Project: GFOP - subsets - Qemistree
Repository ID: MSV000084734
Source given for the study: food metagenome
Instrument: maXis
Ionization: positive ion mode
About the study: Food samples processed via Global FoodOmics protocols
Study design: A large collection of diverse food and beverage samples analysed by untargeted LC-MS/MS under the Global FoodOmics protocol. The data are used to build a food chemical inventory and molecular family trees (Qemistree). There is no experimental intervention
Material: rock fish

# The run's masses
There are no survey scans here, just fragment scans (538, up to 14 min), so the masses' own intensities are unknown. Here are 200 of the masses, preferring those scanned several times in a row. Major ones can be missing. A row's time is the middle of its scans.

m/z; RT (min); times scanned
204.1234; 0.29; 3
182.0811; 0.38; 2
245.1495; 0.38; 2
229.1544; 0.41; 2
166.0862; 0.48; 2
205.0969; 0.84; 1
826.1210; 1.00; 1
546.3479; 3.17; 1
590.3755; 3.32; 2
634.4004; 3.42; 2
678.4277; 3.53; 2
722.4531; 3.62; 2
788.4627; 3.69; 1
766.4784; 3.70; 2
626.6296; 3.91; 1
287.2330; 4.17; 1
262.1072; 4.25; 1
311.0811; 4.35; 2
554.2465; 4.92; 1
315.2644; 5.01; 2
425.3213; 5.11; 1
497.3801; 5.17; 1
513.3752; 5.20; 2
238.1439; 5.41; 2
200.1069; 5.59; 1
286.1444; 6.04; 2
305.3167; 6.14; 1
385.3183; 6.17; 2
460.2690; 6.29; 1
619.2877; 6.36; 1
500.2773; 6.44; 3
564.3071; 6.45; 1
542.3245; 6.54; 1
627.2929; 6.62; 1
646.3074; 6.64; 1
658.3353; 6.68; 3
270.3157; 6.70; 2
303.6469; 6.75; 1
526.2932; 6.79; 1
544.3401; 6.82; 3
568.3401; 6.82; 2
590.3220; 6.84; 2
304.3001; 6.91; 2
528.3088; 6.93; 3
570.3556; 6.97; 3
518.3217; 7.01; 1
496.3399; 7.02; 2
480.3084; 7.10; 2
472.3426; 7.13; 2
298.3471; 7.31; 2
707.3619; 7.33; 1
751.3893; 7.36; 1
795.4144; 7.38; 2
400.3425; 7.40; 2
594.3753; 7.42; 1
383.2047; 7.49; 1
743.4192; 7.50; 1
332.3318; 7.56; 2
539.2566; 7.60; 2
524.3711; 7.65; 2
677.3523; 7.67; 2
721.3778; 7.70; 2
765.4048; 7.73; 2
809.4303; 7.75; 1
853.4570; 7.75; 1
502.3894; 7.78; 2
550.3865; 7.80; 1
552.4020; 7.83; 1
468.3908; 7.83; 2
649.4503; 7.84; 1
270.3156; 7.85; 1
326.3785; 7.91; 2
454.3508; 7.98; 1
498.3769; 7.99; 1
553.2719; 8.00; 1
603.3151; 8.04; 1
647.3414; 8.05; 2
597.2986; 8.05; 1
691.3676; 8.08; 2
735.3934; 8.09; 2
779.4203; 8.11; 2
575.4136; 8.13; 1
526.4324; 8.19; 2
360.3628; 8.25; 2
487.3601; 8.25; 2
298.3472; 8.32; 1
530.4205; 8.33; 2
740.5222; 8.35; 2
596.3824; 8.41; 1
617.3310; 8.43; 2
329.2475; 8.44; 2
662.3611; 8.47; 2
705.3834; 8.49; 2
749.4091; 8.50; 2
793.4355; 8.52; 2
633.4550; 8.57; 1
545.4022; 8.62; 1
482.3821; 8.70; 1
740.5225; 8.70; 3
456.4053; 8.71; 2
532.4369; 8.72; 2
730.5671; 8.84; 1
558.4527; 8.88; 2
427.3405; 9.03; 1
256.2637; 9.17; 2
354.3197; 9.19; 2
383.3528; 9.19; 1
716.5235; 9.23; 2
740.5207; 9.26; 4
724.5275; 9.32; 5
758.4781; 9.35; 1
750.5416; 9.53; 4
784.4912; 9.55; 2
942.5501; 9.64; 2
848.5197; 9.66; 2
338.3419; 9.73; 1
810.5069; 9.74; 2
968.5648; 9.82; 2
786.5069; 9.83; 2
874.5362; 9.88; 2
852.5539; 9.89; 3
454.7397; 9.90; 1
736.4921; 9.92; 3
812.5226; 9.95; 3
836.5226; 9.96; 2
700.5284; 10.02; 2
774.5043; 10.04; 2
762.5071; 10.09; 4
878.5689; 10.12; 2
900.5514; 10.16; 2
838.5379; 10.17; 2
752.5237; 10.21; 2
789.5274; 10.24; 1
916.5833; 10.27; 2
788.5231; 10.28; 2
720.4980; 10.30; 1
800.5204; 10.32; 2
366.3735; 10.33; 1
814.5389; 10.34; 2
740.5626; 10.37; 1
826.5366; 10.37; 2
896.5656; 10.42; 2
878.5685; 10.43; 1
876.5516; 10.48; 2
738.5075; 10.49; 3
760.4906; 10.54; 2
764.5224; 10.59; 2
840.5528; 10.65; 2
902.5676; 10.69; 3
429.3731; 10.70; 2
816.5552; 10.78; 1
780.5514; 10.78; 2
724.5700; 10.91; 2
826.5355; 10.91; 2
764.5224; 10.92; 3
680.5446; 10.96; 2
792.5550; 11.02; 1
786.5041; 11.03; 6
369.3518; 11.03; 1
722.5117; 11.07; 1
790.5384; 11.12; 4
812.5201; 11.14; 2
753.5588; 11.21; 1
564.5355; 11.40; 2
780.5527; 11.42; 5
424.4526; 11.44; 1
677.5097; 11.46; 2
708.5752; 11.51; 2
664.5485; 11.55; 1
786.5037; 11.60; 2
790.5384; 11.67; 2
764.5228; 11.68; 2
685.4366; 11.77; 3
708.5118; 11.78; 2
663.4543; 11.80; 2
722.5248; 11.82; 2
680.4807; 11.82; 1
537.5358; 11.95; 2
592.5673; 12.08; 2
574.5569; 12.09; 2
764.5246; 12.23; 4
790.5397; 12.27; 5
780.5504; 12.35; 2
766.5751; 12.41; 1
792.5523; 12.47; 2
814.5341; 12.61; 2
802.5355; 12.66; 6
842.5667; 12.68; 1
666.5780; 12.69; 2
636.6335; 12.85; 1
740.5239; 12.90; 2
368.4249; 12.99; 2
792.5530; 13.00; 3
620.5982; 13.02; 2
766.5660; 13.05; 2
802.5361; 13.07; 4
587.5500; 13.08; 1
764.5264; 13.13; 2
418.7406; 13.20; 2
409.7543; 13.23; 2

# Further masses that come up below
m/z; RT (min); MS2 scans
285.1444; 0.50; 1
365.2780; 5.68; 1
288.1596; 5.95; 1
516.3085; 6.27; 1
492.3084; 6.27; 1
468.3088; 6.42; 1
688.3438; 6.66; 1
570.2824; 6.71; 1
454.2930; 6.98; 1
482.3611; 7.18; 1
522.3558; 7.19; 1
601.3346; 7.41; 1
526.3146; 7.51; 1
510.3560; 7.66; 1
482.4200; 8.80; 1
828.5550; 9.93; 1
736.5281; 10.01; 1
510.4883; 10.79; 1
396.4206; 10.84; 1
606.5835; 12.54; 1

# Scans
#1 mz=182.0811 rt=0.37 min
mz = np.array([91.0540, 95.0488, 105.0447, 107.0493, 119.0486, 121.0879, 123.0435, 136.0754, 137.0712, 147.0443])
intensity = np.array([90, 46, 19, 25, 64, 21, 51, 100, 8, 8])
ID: [M+H]+, C9H11NO3, NC(Cc1ccc(O)cc1)C(=O)O, Tyrosine [level 2].
Fragment ions: 91.0540 = C7H7+ benzyl/tropylium; 95.0488 = C6H7O+ (C3H5NO2 lost); 107.0493 = C7H7O+ hydroxybenzyl; 119.0486 = C8H7O+ (CH5NO2 lost); 123.0435 = C7H7O2+ (C2H5NO lost); 136.0754 = C8H10NO+ tyrosine immonium; 147.0443 = C9H7O2+ (H2O + NH3 lost)

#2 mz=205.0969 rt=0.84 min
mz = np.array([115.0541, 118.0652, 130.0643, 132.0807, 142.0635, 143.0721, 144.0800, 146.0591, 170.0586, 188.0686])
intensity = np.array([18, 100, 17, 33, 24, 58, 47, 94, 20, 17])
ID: Putatively Tryptophan (C11H12N2O2, [M+H]+): c12ccccc1c(CC(N)C(=O)O)c[nH]2. Class: Indoles and derivatives.
Fragment ions: 115.0541 = C9H7+ (C2H6N2O2 lost); 118.0652 = C8H8N+ (C3H5NO2 lost); 130.0643 = C9H8N+ indolylmethyl (quinolinium); 132.0807 = C9H10N+ (C2H3NO2 lost); 143.0721 = C10H9N+•; 144.0800 = C10H10N+ (CH3NO2 lost); 146.0591 = C9H8NO+ (C2H5NO lost)

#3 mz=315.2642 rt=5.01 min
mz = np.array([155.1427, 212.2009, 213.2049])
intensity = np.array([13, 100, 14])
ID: Tentatively 2-[3-(decanoylamino)propyl-dimethylazaniumyl]acetate, CCCCCCCCCC(=O)NCCC[N+](C)(C)CC(=O)[O-] (C17H34N2O3, [M+H]+).
Fragment ions: 155.1427 = C10H19O+; 212.2009 = C13H26NO+
Ranked candidates for C17H34N2O3 [M+H]+: 2-[3-(decanoylamino)propyl-dimethylazaniumyl]acetate, CCCCCCCCCC(=O)NCCC[N+](C)(C)CC(=O)[O-] 54%; other 46%

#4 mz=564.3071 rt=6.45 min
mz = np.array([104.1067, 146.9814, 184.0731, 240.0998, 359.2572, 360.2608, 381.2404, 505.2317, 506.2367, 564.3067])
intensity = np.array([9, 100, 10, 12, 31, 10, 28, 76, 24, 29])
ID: Likely the lipid LPC 20:5 (C28H48NO7P, [M+Na]+).
Fragment ions: 104.1067 = C5H14NO+; 146.9814 = C2H5NaO4P+; 359.2572 = C23H35O3+; 505.2317 = C25H39NaO7P+ (C3H9N lost); 564.3067 = C28H48NNaO7P+ (precursor)

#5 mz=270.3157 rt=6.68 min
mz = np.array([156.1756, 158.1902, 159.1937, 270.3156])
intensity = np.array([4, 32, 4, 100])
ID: [M]+ of C18H40N, probably Dimethyldioctylammonium, CCCCCCCC[N+](C)(C)CCCCCCCC. Class: Organonitrogen compounds.
Fragment ions: 158.1902 = C10H24N+; 270.3156 = C18H40N+ (precursor)
Ranked candidates for C18H40N [M]+: Dimethyldioctylammonium, CCCCCCCC[N+](C)(C)CCCCCCCC 83%; other 17%

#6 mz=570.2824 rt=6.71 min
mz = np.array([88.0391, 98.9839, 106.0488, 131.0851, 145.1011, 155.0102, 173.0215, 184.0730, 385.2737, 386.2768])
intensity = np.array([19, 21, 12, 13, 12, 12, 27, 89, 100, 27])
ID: Likely the lipid LPS 22:6 (C28H44NO9P, [M+H]+).
Fragment ions: 88.0391 = C3H6NO2+; 98.9839 = H4O4P+; 106.0488 = C3H8NO3+; 131.0851 = C10H11+; 145.1011 = C11H13+; 155.0102 = C3H8O5P+; 173.0215 = C3H10O6P+; 385.2737 = C25H37O3+

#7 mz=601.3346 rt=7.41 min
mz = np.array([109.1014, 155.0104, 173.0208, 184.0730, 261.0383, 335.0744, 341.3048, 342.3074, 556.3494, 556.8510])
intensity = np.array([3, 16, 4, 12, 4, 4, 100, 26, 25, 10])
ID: Likely the lipid LPI 18:0 (C27H53O12P, [M+H]+).
Fragment ions: 155.0104 = C3H8O5P+; 173.0208 = C3H10O6P+; 261.0383 = C13H9O6+; 335.0744 = C9H20O11P+; 341.3048 = C21H41O3+

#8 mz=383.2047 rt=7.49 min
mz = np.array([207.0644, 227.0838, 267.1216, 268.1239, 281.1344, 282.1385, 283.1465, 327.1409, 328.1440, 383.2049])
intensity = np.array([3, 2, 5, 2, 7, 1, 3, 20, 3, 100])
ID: Tentatively Tributyl citrate, CCCCOC(=O)CC(O)(CC(=O)OCCCC)C(=O)OCCCC (C18H32O7, [M+Na]+). This scan alone may not settle the call.
Fragment ions: 207.0644 = C11H11O4+; 281.1344 = C13H22NaO5+; 327.1409 = C14H24NaO7+ (C4H8 lost); 383.2049 = C18H32NaO7+ (precursor)
Ranked candidates for C18H32O7 [M+Na]+: Tributyl citrate, CCCCOC(=O)CC(O)(CC(=O)OCCCC)C(=O)OCCCC 62%; tris(2-methylpropyl) 2-hydroxypropane-1,2,3-tricarboxylate, CC(C)COC(=O)CC(O)(CC(=O)OCC(C)C)C(=O)OCC(C)C 11%; dibutyl 2-(1-butylperoxyethenyl)-2-hydroxybutanedioate, C=C(OOCCCC)C(O)(CC(=O)OCCCC)C(=O)OCCCC 5%; other 22%

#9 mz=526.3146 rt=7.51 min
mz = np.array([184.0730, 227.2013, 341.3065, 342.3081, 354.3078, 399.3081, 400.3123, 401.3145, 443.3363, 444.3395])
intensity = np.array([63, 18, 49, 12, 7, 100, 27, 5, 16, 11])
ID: A weak lead: LPS 18:0, C24H48NO9P, [M+H]+. This scan alone may not settle the call.
Fragment ions: 399.3081 = C23H43O5+

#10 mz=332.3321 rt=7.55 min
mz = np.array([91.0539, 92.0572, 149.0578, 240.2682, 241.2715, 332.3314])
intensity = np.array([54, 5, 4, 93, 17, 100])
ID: [M]+ of C23H42N: Benzyl-dimethyl-tetradecylammonium, CCCCCCCCCCCCCC[N+](C)(C)Cc1ccccc1, or an isomer much like it.
Fragment ions: 91.0539 = C7H7+; 240.2682 = C16H34N+ (C7H8 lost); 332.3314 = C23H42N+ (precursor)

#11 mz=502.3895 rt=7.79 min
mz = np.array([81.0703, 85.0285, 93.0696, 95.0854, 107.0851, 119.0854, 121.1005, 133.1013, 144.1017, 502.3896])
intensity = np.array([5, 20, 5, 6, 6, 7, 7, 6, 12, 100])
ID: CAR 24:5, C31H51NO4, [M+H]+; acylcarnitine by its class-specific fragments. Double-bond position and branching are not determined.
Fragment ions: 81.0703 = C6H9+; 85.0285 = C4H5O2+; 93.0696 = C7H9+; 95.0854 = C7H11+; 107.0851 = C8H11+; 119.0854 = C9H11+; 121.1005 = C9H13+; 133.1013 = C10H13+; 144.1017 = C7H14NO2+; 502.3896 = C31H52NO4+ (precursor)

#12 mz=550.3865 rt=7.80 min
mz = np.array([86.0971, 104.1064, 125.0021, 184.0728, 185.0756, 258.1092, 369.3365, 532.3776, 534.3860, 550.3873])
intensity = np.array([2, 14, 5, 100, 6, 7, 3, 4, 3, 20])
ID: Level 3: LPC 20:1 | C28H56NO7P | [M+H]+.
Fragment ions: 104.1064 = C5H14NO+; 258.1092 = C8H21NO6P+; 550.3873 = C28H57NO7P+ (precursor)

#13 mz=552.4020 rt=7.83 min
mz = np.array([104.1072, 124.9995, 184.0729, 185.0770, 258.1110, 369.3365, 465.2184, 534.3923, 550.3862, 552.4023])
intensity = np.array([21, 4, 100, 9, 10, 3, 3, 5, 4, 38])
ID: Level 3: LPC 20:0 | C28H58NO7P | [M+H]+.
Fragment ions: 104.1072 = C5H14NO+; 124.9995 = C2H6O4P+; 534.3923 = C28H57NO6P+ (H2O lost); 552.4023 = C28H59NO7P+ (precursor)

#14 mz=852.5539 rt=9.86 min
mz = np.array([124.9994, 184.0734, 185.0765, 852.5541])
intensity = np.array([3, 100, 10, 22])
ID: Level 3: PC 42:11 | C50H78NO8P | [M+H]+.

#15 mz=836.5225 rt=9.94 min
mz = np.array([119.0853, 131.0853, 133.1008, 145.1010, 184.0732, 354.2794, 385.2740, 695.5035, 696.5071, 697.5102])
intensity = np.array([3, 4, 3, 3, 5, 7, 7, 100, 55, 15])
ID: Level 3: PE 44:12 | C49H74NO8P | [M+H]+.
Fragment ions: 131.0853 = C10H11+; 354.2794 = C24H36NO+; 385.2740 = C25H37O3+; 695.5035 = C47H67O4+

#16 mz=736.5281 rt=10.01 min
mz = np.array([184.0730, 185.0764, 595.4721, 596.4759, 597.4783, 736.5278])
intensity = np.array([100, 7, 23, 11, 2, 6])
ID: ether phosphatidylcholine; PC O-34:6; C42H74NO7P; [M+H]+.
Fragment ions: 595.4721 = C39H63O4+; 736.5278 = C42H75NO7P+ (precursor)

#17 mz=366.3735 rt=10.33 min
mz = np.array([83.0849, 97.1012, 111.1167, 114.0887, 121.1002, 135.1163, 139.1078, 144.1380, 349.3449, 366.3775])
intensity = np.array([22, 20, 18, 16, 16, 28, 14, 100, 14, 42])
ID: Likely the lipid FA 24:1 amide (C24H47NO, [M+H]+).
Fragment ions: 83.0849 = C6H11+; 97.1012 = C7H13+; 111.1167 = C8H15+; 121.1002 = C9H13+; 135.1163 = C10H15+; 144.1380 = C8H18NO+; 349.3449 = C24H45O+ (NH3 lost)

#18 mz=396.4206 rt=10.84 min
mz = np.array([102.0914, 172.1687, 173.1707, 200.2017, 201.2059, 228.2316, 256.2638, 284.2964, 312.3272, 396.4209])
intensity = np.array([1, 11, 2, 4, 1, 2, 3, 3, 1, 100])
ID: Tentatively N-octyloctadecanamide, CCCCCCCCCCCCCCCCCC(=O)NCCCCCCCC or a related isomer (C26H53NO, [M+H]+). Class: Fatty Acyls.
Fragment ions: 102.0914 = C5H12NO+; 172.1687 = C10H22NO+; 228.2316 = C14H30NO+; 256.2638 = C16H34NO+; 396.4209 = C26H54NO+ (precursor)
Ranked candidates for C26H53NO [M+H]+: N-octyloctadecanamide, CCCCCCCCCCCCCCCCCC(=O)NCCCCCCCC 13%; N-hexadecyldecanamide, CCCCCCCCCCCCCCCCNC(=O)CCCCCCCCC 12%; 16-methyl-N-octylheptadecanamide, CCCCCCCCNC(=O)CCCCCCCCCCCCCCC(C)C 7%; N,N-dioctyldecanamide, CCCCCCCCCC(=O)N(CCCCCCCC)CCCCCCCC 4%; other 64%

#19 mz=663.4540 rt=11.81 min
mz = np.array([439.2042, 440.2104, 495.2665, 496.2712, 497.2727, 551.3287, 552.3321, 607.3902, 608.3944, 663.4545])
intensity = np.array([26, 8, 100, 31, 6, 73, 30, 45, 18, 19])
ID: C42H63O4P, seen as [M+H]+. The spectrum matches Tris(2,4-di-tert-butylphenyl)phosphate, CC(C)(C)c1ccc(OP(=O)(Oc2ccc(C(C)(C)C)cc2C(C)(C)C)Oc2ccc(C(C)(C)C)cc2C(C)(C)C)c(C(C)(C)C)c1 (MSI level 2).
Fragment ions: 439.2042 = C26H32O4P+; 495.2665 = C30H40O4P+; 551.3287 = C34H48O4P+; 607.3902 = C38H56O4P+ (C4H8 lost); 663.4545 = C42H64O4P+ (precursor)

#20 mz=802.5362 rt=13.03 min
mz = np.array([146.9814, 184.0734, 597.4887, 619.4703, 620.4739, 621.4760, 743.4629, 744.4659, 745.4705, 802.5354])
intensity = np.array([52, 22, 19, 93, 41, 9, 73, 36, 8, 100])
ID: [M+Na]+ of PC 36:5, C44H78NO8P.
Fragment ions: 146.9814 = C2H5NaO4P+; 743.4629 = C41H69NaO8P+ (C3H9N lost); 802.5354 = C44H78NNaO8P+ (precursor)

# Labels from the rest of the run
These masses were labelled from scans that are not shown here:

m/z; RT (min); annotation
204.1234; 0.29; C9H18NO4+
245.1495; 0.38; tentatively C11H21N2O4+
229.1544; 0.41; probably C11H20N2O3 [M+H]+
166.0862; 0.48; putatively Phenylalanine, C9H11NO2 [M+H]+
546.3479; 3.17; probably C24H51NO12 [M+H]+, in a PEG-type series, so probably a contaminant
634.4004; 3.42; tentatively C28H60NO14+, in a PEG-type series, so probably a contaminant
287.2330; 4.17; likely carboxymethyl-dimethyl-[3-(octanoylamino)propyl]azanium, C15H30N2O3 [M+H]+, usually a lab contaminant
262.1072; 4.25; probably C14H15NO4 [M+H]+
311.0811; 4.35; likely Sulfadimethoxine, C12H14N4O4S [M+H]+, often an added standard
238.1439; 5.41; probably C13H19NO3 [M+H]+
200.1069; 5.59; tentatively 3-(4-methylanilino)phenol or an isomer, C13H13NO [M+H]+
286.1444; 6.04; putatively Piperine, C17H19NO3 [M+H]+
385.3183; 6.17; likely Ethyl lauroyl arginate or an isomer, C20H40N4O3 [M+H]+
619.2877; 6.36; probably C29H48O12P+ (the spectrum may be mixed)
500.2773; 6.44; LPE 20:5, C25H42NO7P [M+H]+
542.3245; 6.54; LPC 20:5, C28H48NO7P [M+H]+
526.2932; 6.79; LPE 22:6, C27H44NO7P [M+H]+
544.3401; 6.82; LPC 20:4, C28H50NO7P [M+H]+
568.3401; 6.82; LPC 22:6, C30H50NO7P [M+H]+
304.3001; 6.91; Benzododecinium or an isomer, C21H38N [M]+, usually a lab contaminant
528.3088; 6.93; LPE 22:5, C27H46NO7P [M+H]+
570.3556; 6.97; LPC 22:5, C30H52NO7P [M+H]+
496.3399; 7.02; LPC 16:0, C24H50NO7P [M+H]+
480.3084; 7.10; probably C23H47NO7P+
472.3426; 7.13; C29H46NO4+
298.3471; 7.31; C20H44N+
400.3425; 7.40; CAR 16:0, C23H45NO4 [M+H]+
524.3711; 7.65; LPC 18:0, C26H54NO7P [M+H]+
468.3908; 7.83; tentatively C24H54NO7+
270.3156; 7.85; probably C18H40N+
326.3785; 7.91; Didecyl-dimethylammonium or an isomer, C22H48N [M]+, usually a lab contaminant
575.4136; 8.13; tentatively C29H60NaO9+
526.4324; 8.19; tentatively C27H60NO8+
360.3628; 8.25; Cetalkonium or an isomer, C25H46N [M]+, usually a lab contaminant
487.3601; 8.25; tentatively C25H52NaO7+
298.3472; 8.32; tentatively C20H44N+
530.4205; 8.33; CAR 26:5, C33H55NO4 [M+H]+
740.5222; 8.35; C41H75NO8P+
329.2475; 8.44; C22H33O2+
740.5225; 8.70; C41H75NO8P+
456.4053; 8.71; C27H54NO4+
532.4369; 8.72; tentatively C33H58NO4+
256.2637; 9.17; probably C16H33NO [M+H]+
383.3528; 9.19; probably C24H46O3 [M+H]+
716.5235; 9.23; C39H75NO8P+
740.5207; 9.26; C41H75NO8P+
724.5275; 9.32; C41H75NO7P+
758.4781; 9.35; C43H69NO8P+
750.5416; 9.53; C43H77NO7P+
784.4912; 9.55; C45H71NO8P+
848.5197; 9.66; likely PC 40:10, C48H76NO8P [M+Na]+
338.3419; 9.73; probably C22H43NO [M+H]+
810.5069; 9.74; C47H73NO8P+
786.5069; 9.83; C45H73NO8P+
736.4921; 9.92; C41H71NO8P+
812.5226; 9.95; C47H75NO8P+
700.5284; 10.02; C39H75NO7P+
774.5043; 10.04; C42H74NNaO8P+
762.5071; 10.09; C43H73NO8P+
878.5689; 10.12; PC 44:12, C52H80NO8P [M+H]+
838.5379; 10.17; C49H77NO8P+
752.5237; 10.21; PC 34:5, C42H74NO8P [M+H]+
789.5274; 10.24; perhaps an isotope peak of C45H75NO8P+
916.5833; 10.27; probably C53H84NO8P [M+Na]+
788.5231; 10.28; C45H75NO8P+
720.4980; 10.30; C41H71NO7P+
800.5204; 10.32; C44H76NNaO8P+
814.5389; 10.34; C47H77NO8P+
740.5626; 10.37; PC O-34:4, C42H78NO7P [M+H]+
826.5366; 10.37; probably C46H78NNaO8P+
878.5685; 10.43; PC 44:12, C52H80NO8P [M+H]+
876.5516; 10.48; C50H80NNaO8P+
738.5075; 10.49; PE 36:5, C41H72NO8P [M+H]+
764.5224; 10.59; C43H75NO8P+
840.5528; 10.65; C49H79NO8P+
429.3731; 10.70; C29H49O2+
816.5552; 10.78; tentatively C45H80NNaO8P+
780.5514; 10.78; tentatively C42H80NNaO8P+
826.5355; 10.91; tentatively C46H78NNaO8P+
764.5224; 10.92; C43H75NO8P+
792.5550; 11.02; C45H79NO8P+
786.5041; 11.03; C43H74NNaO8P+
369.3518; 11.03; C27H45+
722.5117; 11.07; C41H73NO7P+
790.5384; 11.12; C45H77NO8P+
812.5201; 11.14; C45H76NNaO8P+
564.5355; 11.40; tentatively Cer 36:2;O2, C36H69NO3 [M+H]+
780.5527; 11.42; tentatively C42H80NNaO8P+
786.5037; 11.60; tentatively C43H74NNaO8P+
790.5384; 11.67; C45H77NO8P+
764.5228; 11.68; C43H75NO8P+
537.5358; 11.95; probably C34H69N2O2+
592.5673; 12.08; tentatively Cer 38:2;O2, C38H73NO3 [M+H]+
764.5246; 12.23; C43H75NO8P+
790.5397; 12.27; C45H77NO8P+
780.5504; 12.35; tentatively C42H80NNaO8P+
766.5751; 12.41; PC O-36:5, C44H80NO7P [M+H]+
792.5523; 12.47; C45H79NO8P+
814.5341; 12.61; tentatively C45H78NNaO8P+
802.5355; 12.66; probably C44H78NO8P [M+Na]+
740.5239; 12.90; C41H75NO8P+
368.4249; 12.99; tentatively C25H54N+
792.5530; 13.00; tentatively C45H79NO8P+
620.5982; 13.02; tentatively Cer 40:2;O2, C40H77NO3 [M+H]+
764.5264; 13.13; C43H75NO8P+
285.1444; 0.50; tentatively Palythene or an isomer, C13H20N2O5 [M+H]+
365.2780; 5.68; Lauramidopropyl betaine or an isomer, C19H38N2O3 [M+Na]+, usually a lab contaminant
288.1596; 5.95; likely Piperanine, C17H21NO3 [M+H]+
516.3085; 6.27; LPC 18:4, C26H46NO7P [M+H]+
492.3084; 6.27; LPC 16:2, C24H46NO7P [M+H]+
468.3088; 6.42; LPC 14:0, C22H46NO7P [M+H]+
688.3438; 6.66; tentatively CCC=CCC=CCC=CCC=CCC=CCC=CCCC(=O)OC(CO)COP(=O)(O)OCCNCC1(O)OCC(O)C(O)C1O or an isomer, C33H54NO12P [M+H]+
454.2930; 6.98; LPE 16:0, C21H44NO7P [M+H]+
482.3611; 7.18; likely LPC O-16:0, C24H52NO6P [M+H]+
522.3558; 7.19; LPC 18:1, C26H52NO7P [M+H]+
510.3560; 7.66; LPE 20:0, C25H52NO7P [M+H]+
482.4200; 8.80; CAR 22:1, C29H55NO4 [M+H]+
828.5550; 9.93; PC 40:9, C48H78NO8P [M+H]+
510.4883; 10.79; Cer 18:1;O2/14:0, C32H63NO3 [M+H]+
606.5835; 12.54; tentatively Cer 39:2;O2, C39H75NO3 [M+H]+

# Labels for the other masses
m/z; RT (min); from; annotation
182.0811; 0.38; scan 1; putatively Tyrosine, C9H11NO3 [M+H]+
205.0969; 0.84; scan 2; putatively Tryptophan, C11H12N2O2 [M+H]+
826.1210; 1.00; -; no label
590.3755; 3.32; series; probably an ethoxylated polymer, one of a series 44.026 Da apart in neutral mass
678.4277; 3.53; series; probably an ethoxylated polymer, one of a series 44.026 Da apart in neutral mass
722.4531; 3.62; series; probably an ethoxylated polymer, one of a series 44.026 Da apart in neutral mass
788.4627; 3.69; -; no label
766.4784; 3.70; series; probably an ethoxylated polymer, one of a series 44.026 Da apart in neutral mass
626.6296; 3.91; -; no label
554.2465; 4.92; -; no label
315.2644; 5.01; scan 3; tentatively 2-[3-(decanoylamino)propyl-dimethylazaniumyl]acetate, C17H34N2O3 [M+H]+, usually a lab contaminant
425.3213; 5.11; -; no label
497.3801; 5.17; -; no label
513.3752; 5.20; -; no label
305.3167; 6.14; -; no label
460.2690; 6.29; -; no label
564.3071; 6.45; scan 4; likely LPC 20:5, C28H48NO7P [M+Na]+
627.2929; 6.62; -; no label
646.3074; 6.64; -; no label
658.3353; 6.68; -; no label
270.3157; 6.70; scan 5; likely Dimethyldioctylammonium, C18H40N [M]+, usually a lab contaminant
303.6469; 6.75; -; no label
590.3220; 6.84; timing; probably [M+Na]+ of the molecule that gives 568.3401 (LPC 22:6)
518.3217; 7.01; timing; probably [M+Na]+ of the molecule that gives 496.3399 (LPC 16:0)
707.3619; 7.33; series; probably an ethoxylated polymer, one of a series 44.026 Da apart in neutral mass
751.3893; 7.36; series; probably an ethoxylated polymer, one of a series 44.026 Da apart in neutral mass
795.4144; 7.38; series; probably an ethoxylated polymer, one of a series 44.026 Da apart in neutral mass
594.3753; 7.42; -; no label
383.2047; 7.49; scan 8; tentatively Tributyl citrate, C18H32O7 [M+Na]+, usually a lab contaminant
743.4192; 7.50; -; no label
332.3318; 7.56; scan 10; Benzyl-dimethyl-tetradecylammonium or an isomer, C23H42N [M]+, usually a lab contaminant
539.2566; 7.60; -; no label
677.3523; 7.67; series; probably an ethoxylated polymer, one of a series 44.026 Da apart in neutral mass
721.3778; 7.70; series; probably an ethoxylated polymer, one of a series 44.026 Da apart in neutral mass
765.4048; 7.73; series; probably an ethoxylated polymer, one of a series 44.026 Da apart in neutral mass
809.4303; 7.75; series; probably an ethoxylated polymer, one of a series 44.026 Da apart in neutral mass
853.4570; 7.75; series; probably an ethoxylated polymer, one of a series 44.026 Da apart in neutral mass
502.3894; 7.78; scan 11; CAR 24:5, C31H51NO4 [M+H]+
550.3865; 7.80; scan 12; LPC 20:1, C28H56NO7P [M+H]+
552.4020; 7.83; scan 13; LPC 20:0, C28H58NO7P [M+H]+
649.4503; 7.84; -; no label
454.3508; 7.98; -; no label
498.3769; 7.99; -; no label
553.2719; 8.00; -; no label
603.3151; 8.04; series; probably an ethoxylated polymer, one of a series 44.026 Da apart in neutral mass
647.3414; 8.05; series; probably an ethoxylated polymer, one of a series 44.026 Da apart in neutral mass
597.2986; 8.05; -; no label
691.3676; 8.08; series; probably an ethoxylated polymer, one of a series 44.026 Da apart in neutral mass
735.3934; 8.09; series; probably an ethoxylated polymer, one of a series 44.026 Da apart in neutral mass
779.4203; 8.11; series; probably an ethoxylated polymer, one of a series 44.026 Da apart in neutral mass
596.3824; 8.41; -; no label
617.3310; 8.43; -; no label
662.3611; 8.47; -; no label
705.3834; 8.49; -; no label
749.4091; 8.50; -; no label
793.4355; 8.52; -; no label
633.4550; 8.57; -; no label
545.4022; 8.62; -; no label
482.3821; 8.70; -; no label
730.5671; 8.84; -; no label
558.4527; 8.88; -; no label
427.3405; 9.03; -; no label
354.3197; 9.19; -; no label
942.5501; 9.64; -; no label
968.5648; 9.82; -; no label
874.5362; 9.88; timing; probably [M+Na]+ of the molecule that gives 852.5539 (PC 42:11)
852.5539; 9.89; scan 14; PC 42:11, C50H78NO8P [M+H]+
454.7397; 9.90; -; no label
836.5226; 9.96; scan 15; PE 44:12, C49H74NO8P [M+H]+
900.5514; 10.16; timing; probably [M+Na]+ of the molecule that gives 878.5689 (PC 44:12)
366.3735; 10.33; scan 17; likely FA 24:1 amide, C24H47NO [M+H]+, usually a lab contaminant
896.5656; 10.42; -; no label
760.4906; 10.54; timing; probably [M+Na]+ of the molecule that gives 738.5075 (PE 36:5)
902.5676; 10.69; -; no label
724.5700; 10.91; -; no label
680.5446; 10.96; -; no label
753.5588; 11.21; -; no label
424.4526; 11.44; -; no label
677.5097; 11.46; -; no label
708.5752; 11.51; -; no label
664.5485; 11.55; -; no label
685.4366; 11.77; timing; probably [M+Na]+ of the molecule that gives 663.4543 (putatively Tris(2,4-di-tert-butylphenyl)phosphate), usually a lab contaminant
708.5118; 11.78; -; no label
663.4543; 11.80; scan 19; putatively Tris(2,4-di-tert-butylphenyl)phosphate, C42H63O4P [M+H]+, usually a lab contaminant
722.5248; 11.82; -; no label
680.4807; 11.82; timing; probably [M+NH4]+ of the molecule that gives 663.4543 (putatively Tris(2,4-di-tert-butylphenyl)phosphate), usually a lab contaminant
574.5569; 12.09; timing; probably [M+H-H2O]+ of the molecule that gives 592.5673 (tentatively Cer 38:2;O2)
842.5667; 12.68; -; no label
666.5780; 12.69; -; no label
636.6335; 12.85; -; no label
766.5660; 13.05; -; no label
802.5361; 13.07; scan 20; PC 36:5, C44H78NO8P [M+Na]+
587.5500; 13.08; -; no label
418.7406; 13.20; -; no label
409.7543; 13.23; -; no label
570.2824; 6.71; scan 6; likely LPS 22:6, C28H44NO9P [M+H]+
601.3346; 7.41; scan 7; likely LPI 18:0, C27H53O12P [M+H]+
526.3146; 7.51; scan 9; tentatively LPS 18:0, C24H48NO9P [M+H]+
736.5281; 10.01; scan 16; PC O-34:6, C42H74NO7P [M+H]+
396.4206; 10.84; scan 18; tentatively N-octyloctadecanamide or an isomer, C26H53NO [M+H]+, usually a lab contaminant

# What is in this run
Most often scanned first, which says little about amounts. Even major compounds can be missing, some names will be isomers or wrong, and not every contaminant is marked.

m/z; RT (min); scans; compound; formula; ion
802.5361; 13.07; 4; PC 36:5; C44H78NO8P; [M+Na]+
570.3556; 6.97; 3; LPC 22:5; C30H52NO7P; [M+H]+
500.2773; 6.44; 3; LPE 20:5; C25H42NO7P; [M+H]+
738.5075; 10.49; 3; PE 36:5; C41H72NO8P; [M+H]+
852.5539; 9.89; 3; PC 42:11; C50H78NO8P; [M+H]+
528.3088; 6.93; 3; LPE 22:5; C27H46NO7P; [M+H]+
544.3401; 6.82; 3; LPC 20:4; C28H50NO7P; [M+H]+
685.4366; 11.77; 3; putatively Tris(2,4-di-tert-butylphenyl)phosphate, usually a lab contaminant; C42H63O4P; probably [M+Na]+
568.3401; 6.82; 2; LPC 22:6; C30H50NO7P; [M+H]+
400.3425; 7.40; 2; CAR 16:0; C23H45NO4; [M+H]+
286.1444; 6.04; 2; putatively Piperine; C17H19NO3; [M+H]+
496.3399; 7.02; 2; LPC 16:0; C24H50NO7P; [M+H]+
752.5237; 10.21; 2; PC 34:5; C42H74NO8P; [M+H]+
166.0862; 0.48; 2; putatively Phenylalanine; C9H11NO2; [M+H]+
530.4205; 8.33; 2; CAR 26:5; C33H55NO4; [M+H]+
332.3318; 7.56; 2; Benzyl-dimethyl-tetradecylammonium or an isomer, usually a lab contaminant; C23H42N; [M]+
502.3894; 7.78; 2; CAR 24:5; C31H51NO4; [M+H]+
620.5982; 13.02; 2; tentatively Cer 40:2;O2; C40H77NO3; [M+H]+
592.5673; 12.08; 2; tentatively Cer 38:2;O2; C38H73NO3; [M+H]+
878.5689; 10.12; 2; PC 44:12; C52H80NO8P; [M+H]+
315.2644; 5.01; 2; tentatively 2-[3-(decanoylamino)propyl-dimethylazaniumyl]acetate, usually a lab contaminant; C17H34N2O3; [M+H]+
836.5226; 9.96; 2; PE 44:12; C49H74NO8P; [M+H]+
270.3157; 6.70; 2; likely Dimethyldioctylammonium, usually a lab contaminant; C18H40N; [M]+
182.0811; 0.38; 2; putatively Tyrosine; C9H11NO3; [M+H]+
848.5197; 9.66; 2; likely PC 40:10; C48H76NO8P; [M+Na]+
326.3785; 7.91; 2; Didecyl-dimethylammonium or an isomer, usually a lab contaminant; C22H48N; [M]+
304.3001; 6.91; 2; Benzododecinium or an isomer, usually a lab contaminant; C21H38N; [M]+
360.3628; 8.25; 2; Cetalkonium or an isomer, usually a lab contaminant; C25H46N; [M]+
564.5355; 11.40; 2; tentatively Cer 36:2;O2; C36H69NO3; [M+H]+
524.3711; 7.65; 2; LPC 18:0; C26H54NO7P; [M+H]+
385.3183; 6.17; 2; likely Ethyl lauroyl arginate or an isomer; C20H40N4O3; [M+H]+
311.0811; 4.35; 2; likely Sulfadimethoxine, often an added standard; C12H14N4O4S; [M+H]+
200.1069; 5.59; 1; tentatively 3-(4-methylanilino)phenol or an isomer; C13H13NO; [M+H]+
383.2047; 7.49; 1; tentatively Tributyl citrate, usually a lab contaminant; C18H32O7; [M+Na]+
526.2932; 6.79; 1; LPE 22:6; C27H44NO7P; [M+H]+
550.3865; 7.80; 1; LPC 20:1; C28H56NO7P; [M+H]+
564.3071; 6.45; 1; likely LPC 20:5; C28H48NO7P; [M+Na]+
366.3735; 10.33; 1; likely FA 24:1 amide, usually a lab contaminant; C24H47NO; [M+H]+
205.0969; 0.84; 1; putatively Tryptophan; C11H12N2O2; [M+H]+
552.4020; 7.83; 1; LPC 20:0; C28H58NO7P; [M+H]+
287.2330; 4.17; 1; likely carboxymethyl-dimethyl-[3-(octanoylamino)propyl]azanium, usually a lab contaminant; C15H30N2O3; [M+H]+
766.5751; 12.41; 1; PC O-36:5; C44H80NO7P; [M+H]+
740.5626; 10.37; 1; PC O-34:4; C42H78NO7P; [M+H]+
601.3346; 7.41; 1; likely LPI 18:0; C27H53O12P; [M+H]+
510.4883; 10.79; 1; Cer 18:1;O2/14:0; C32H63NO3; [M+H]+
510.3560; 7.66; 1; LPE 20:0; C25H52NO7P; [M+H]+
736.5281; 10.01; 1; PC O-34:6; C42H74NO7P; [M+H]+
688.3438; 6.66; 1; tentatively CCC=CCC=CCC=CCC=CCC=CCC=CCCC(=O)OC(CO)COP(=O)(O)OCCNCC1(O)OCC(O)C(O)C1O or an isomer; C33H54NO12P; [M+H]+
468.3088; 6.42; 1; LPC 14:0; C22H46NO7P; [M+H]+
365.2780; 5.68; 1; Lauramidopropyl betaine or an isomer, usually a lab contaminant; C19H38N2O3; [M+Na]+
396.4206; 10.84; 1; tentatively N-octyloctadecanamide or an isomer, usually a lab contaminant; C26H53NO; [M+H]+
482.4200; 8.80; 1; CAR 22:1; C29H55NO4; [M+H]+
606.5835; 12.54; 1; tentatively Cer 39:2;O2; C39H75NO3; [M+H]+
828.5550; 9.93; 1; PC 40:9; C48H78NO8P; [M+H]+
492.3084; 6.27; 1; LPC 16:2; C24H46NO7P; [M+H]+
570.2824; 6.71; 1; likely LPS 22:6; C28H44NO9P; [M+H]+
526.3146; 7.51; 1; tentatively LPS 18:0; C24H48NO9P; [M+H]+
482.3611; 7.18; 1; likely LPC O-16:0; C24H52NO6P; [M+H]+
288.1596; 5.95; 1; likely Piperanine; C17H21NO3; [M+H]+
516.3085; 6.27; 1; LPC 18:4; C26H46NO7P; [M+H]+
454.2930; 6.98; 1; LPE 16:0; C21H44NO7P; [M+H]+
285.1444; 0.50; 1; tentatively Palythene or an isomer; C13H20N2O5; [M+H]+
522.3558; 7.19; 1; LPC 18:1; C26H52NO7P; [M+H]+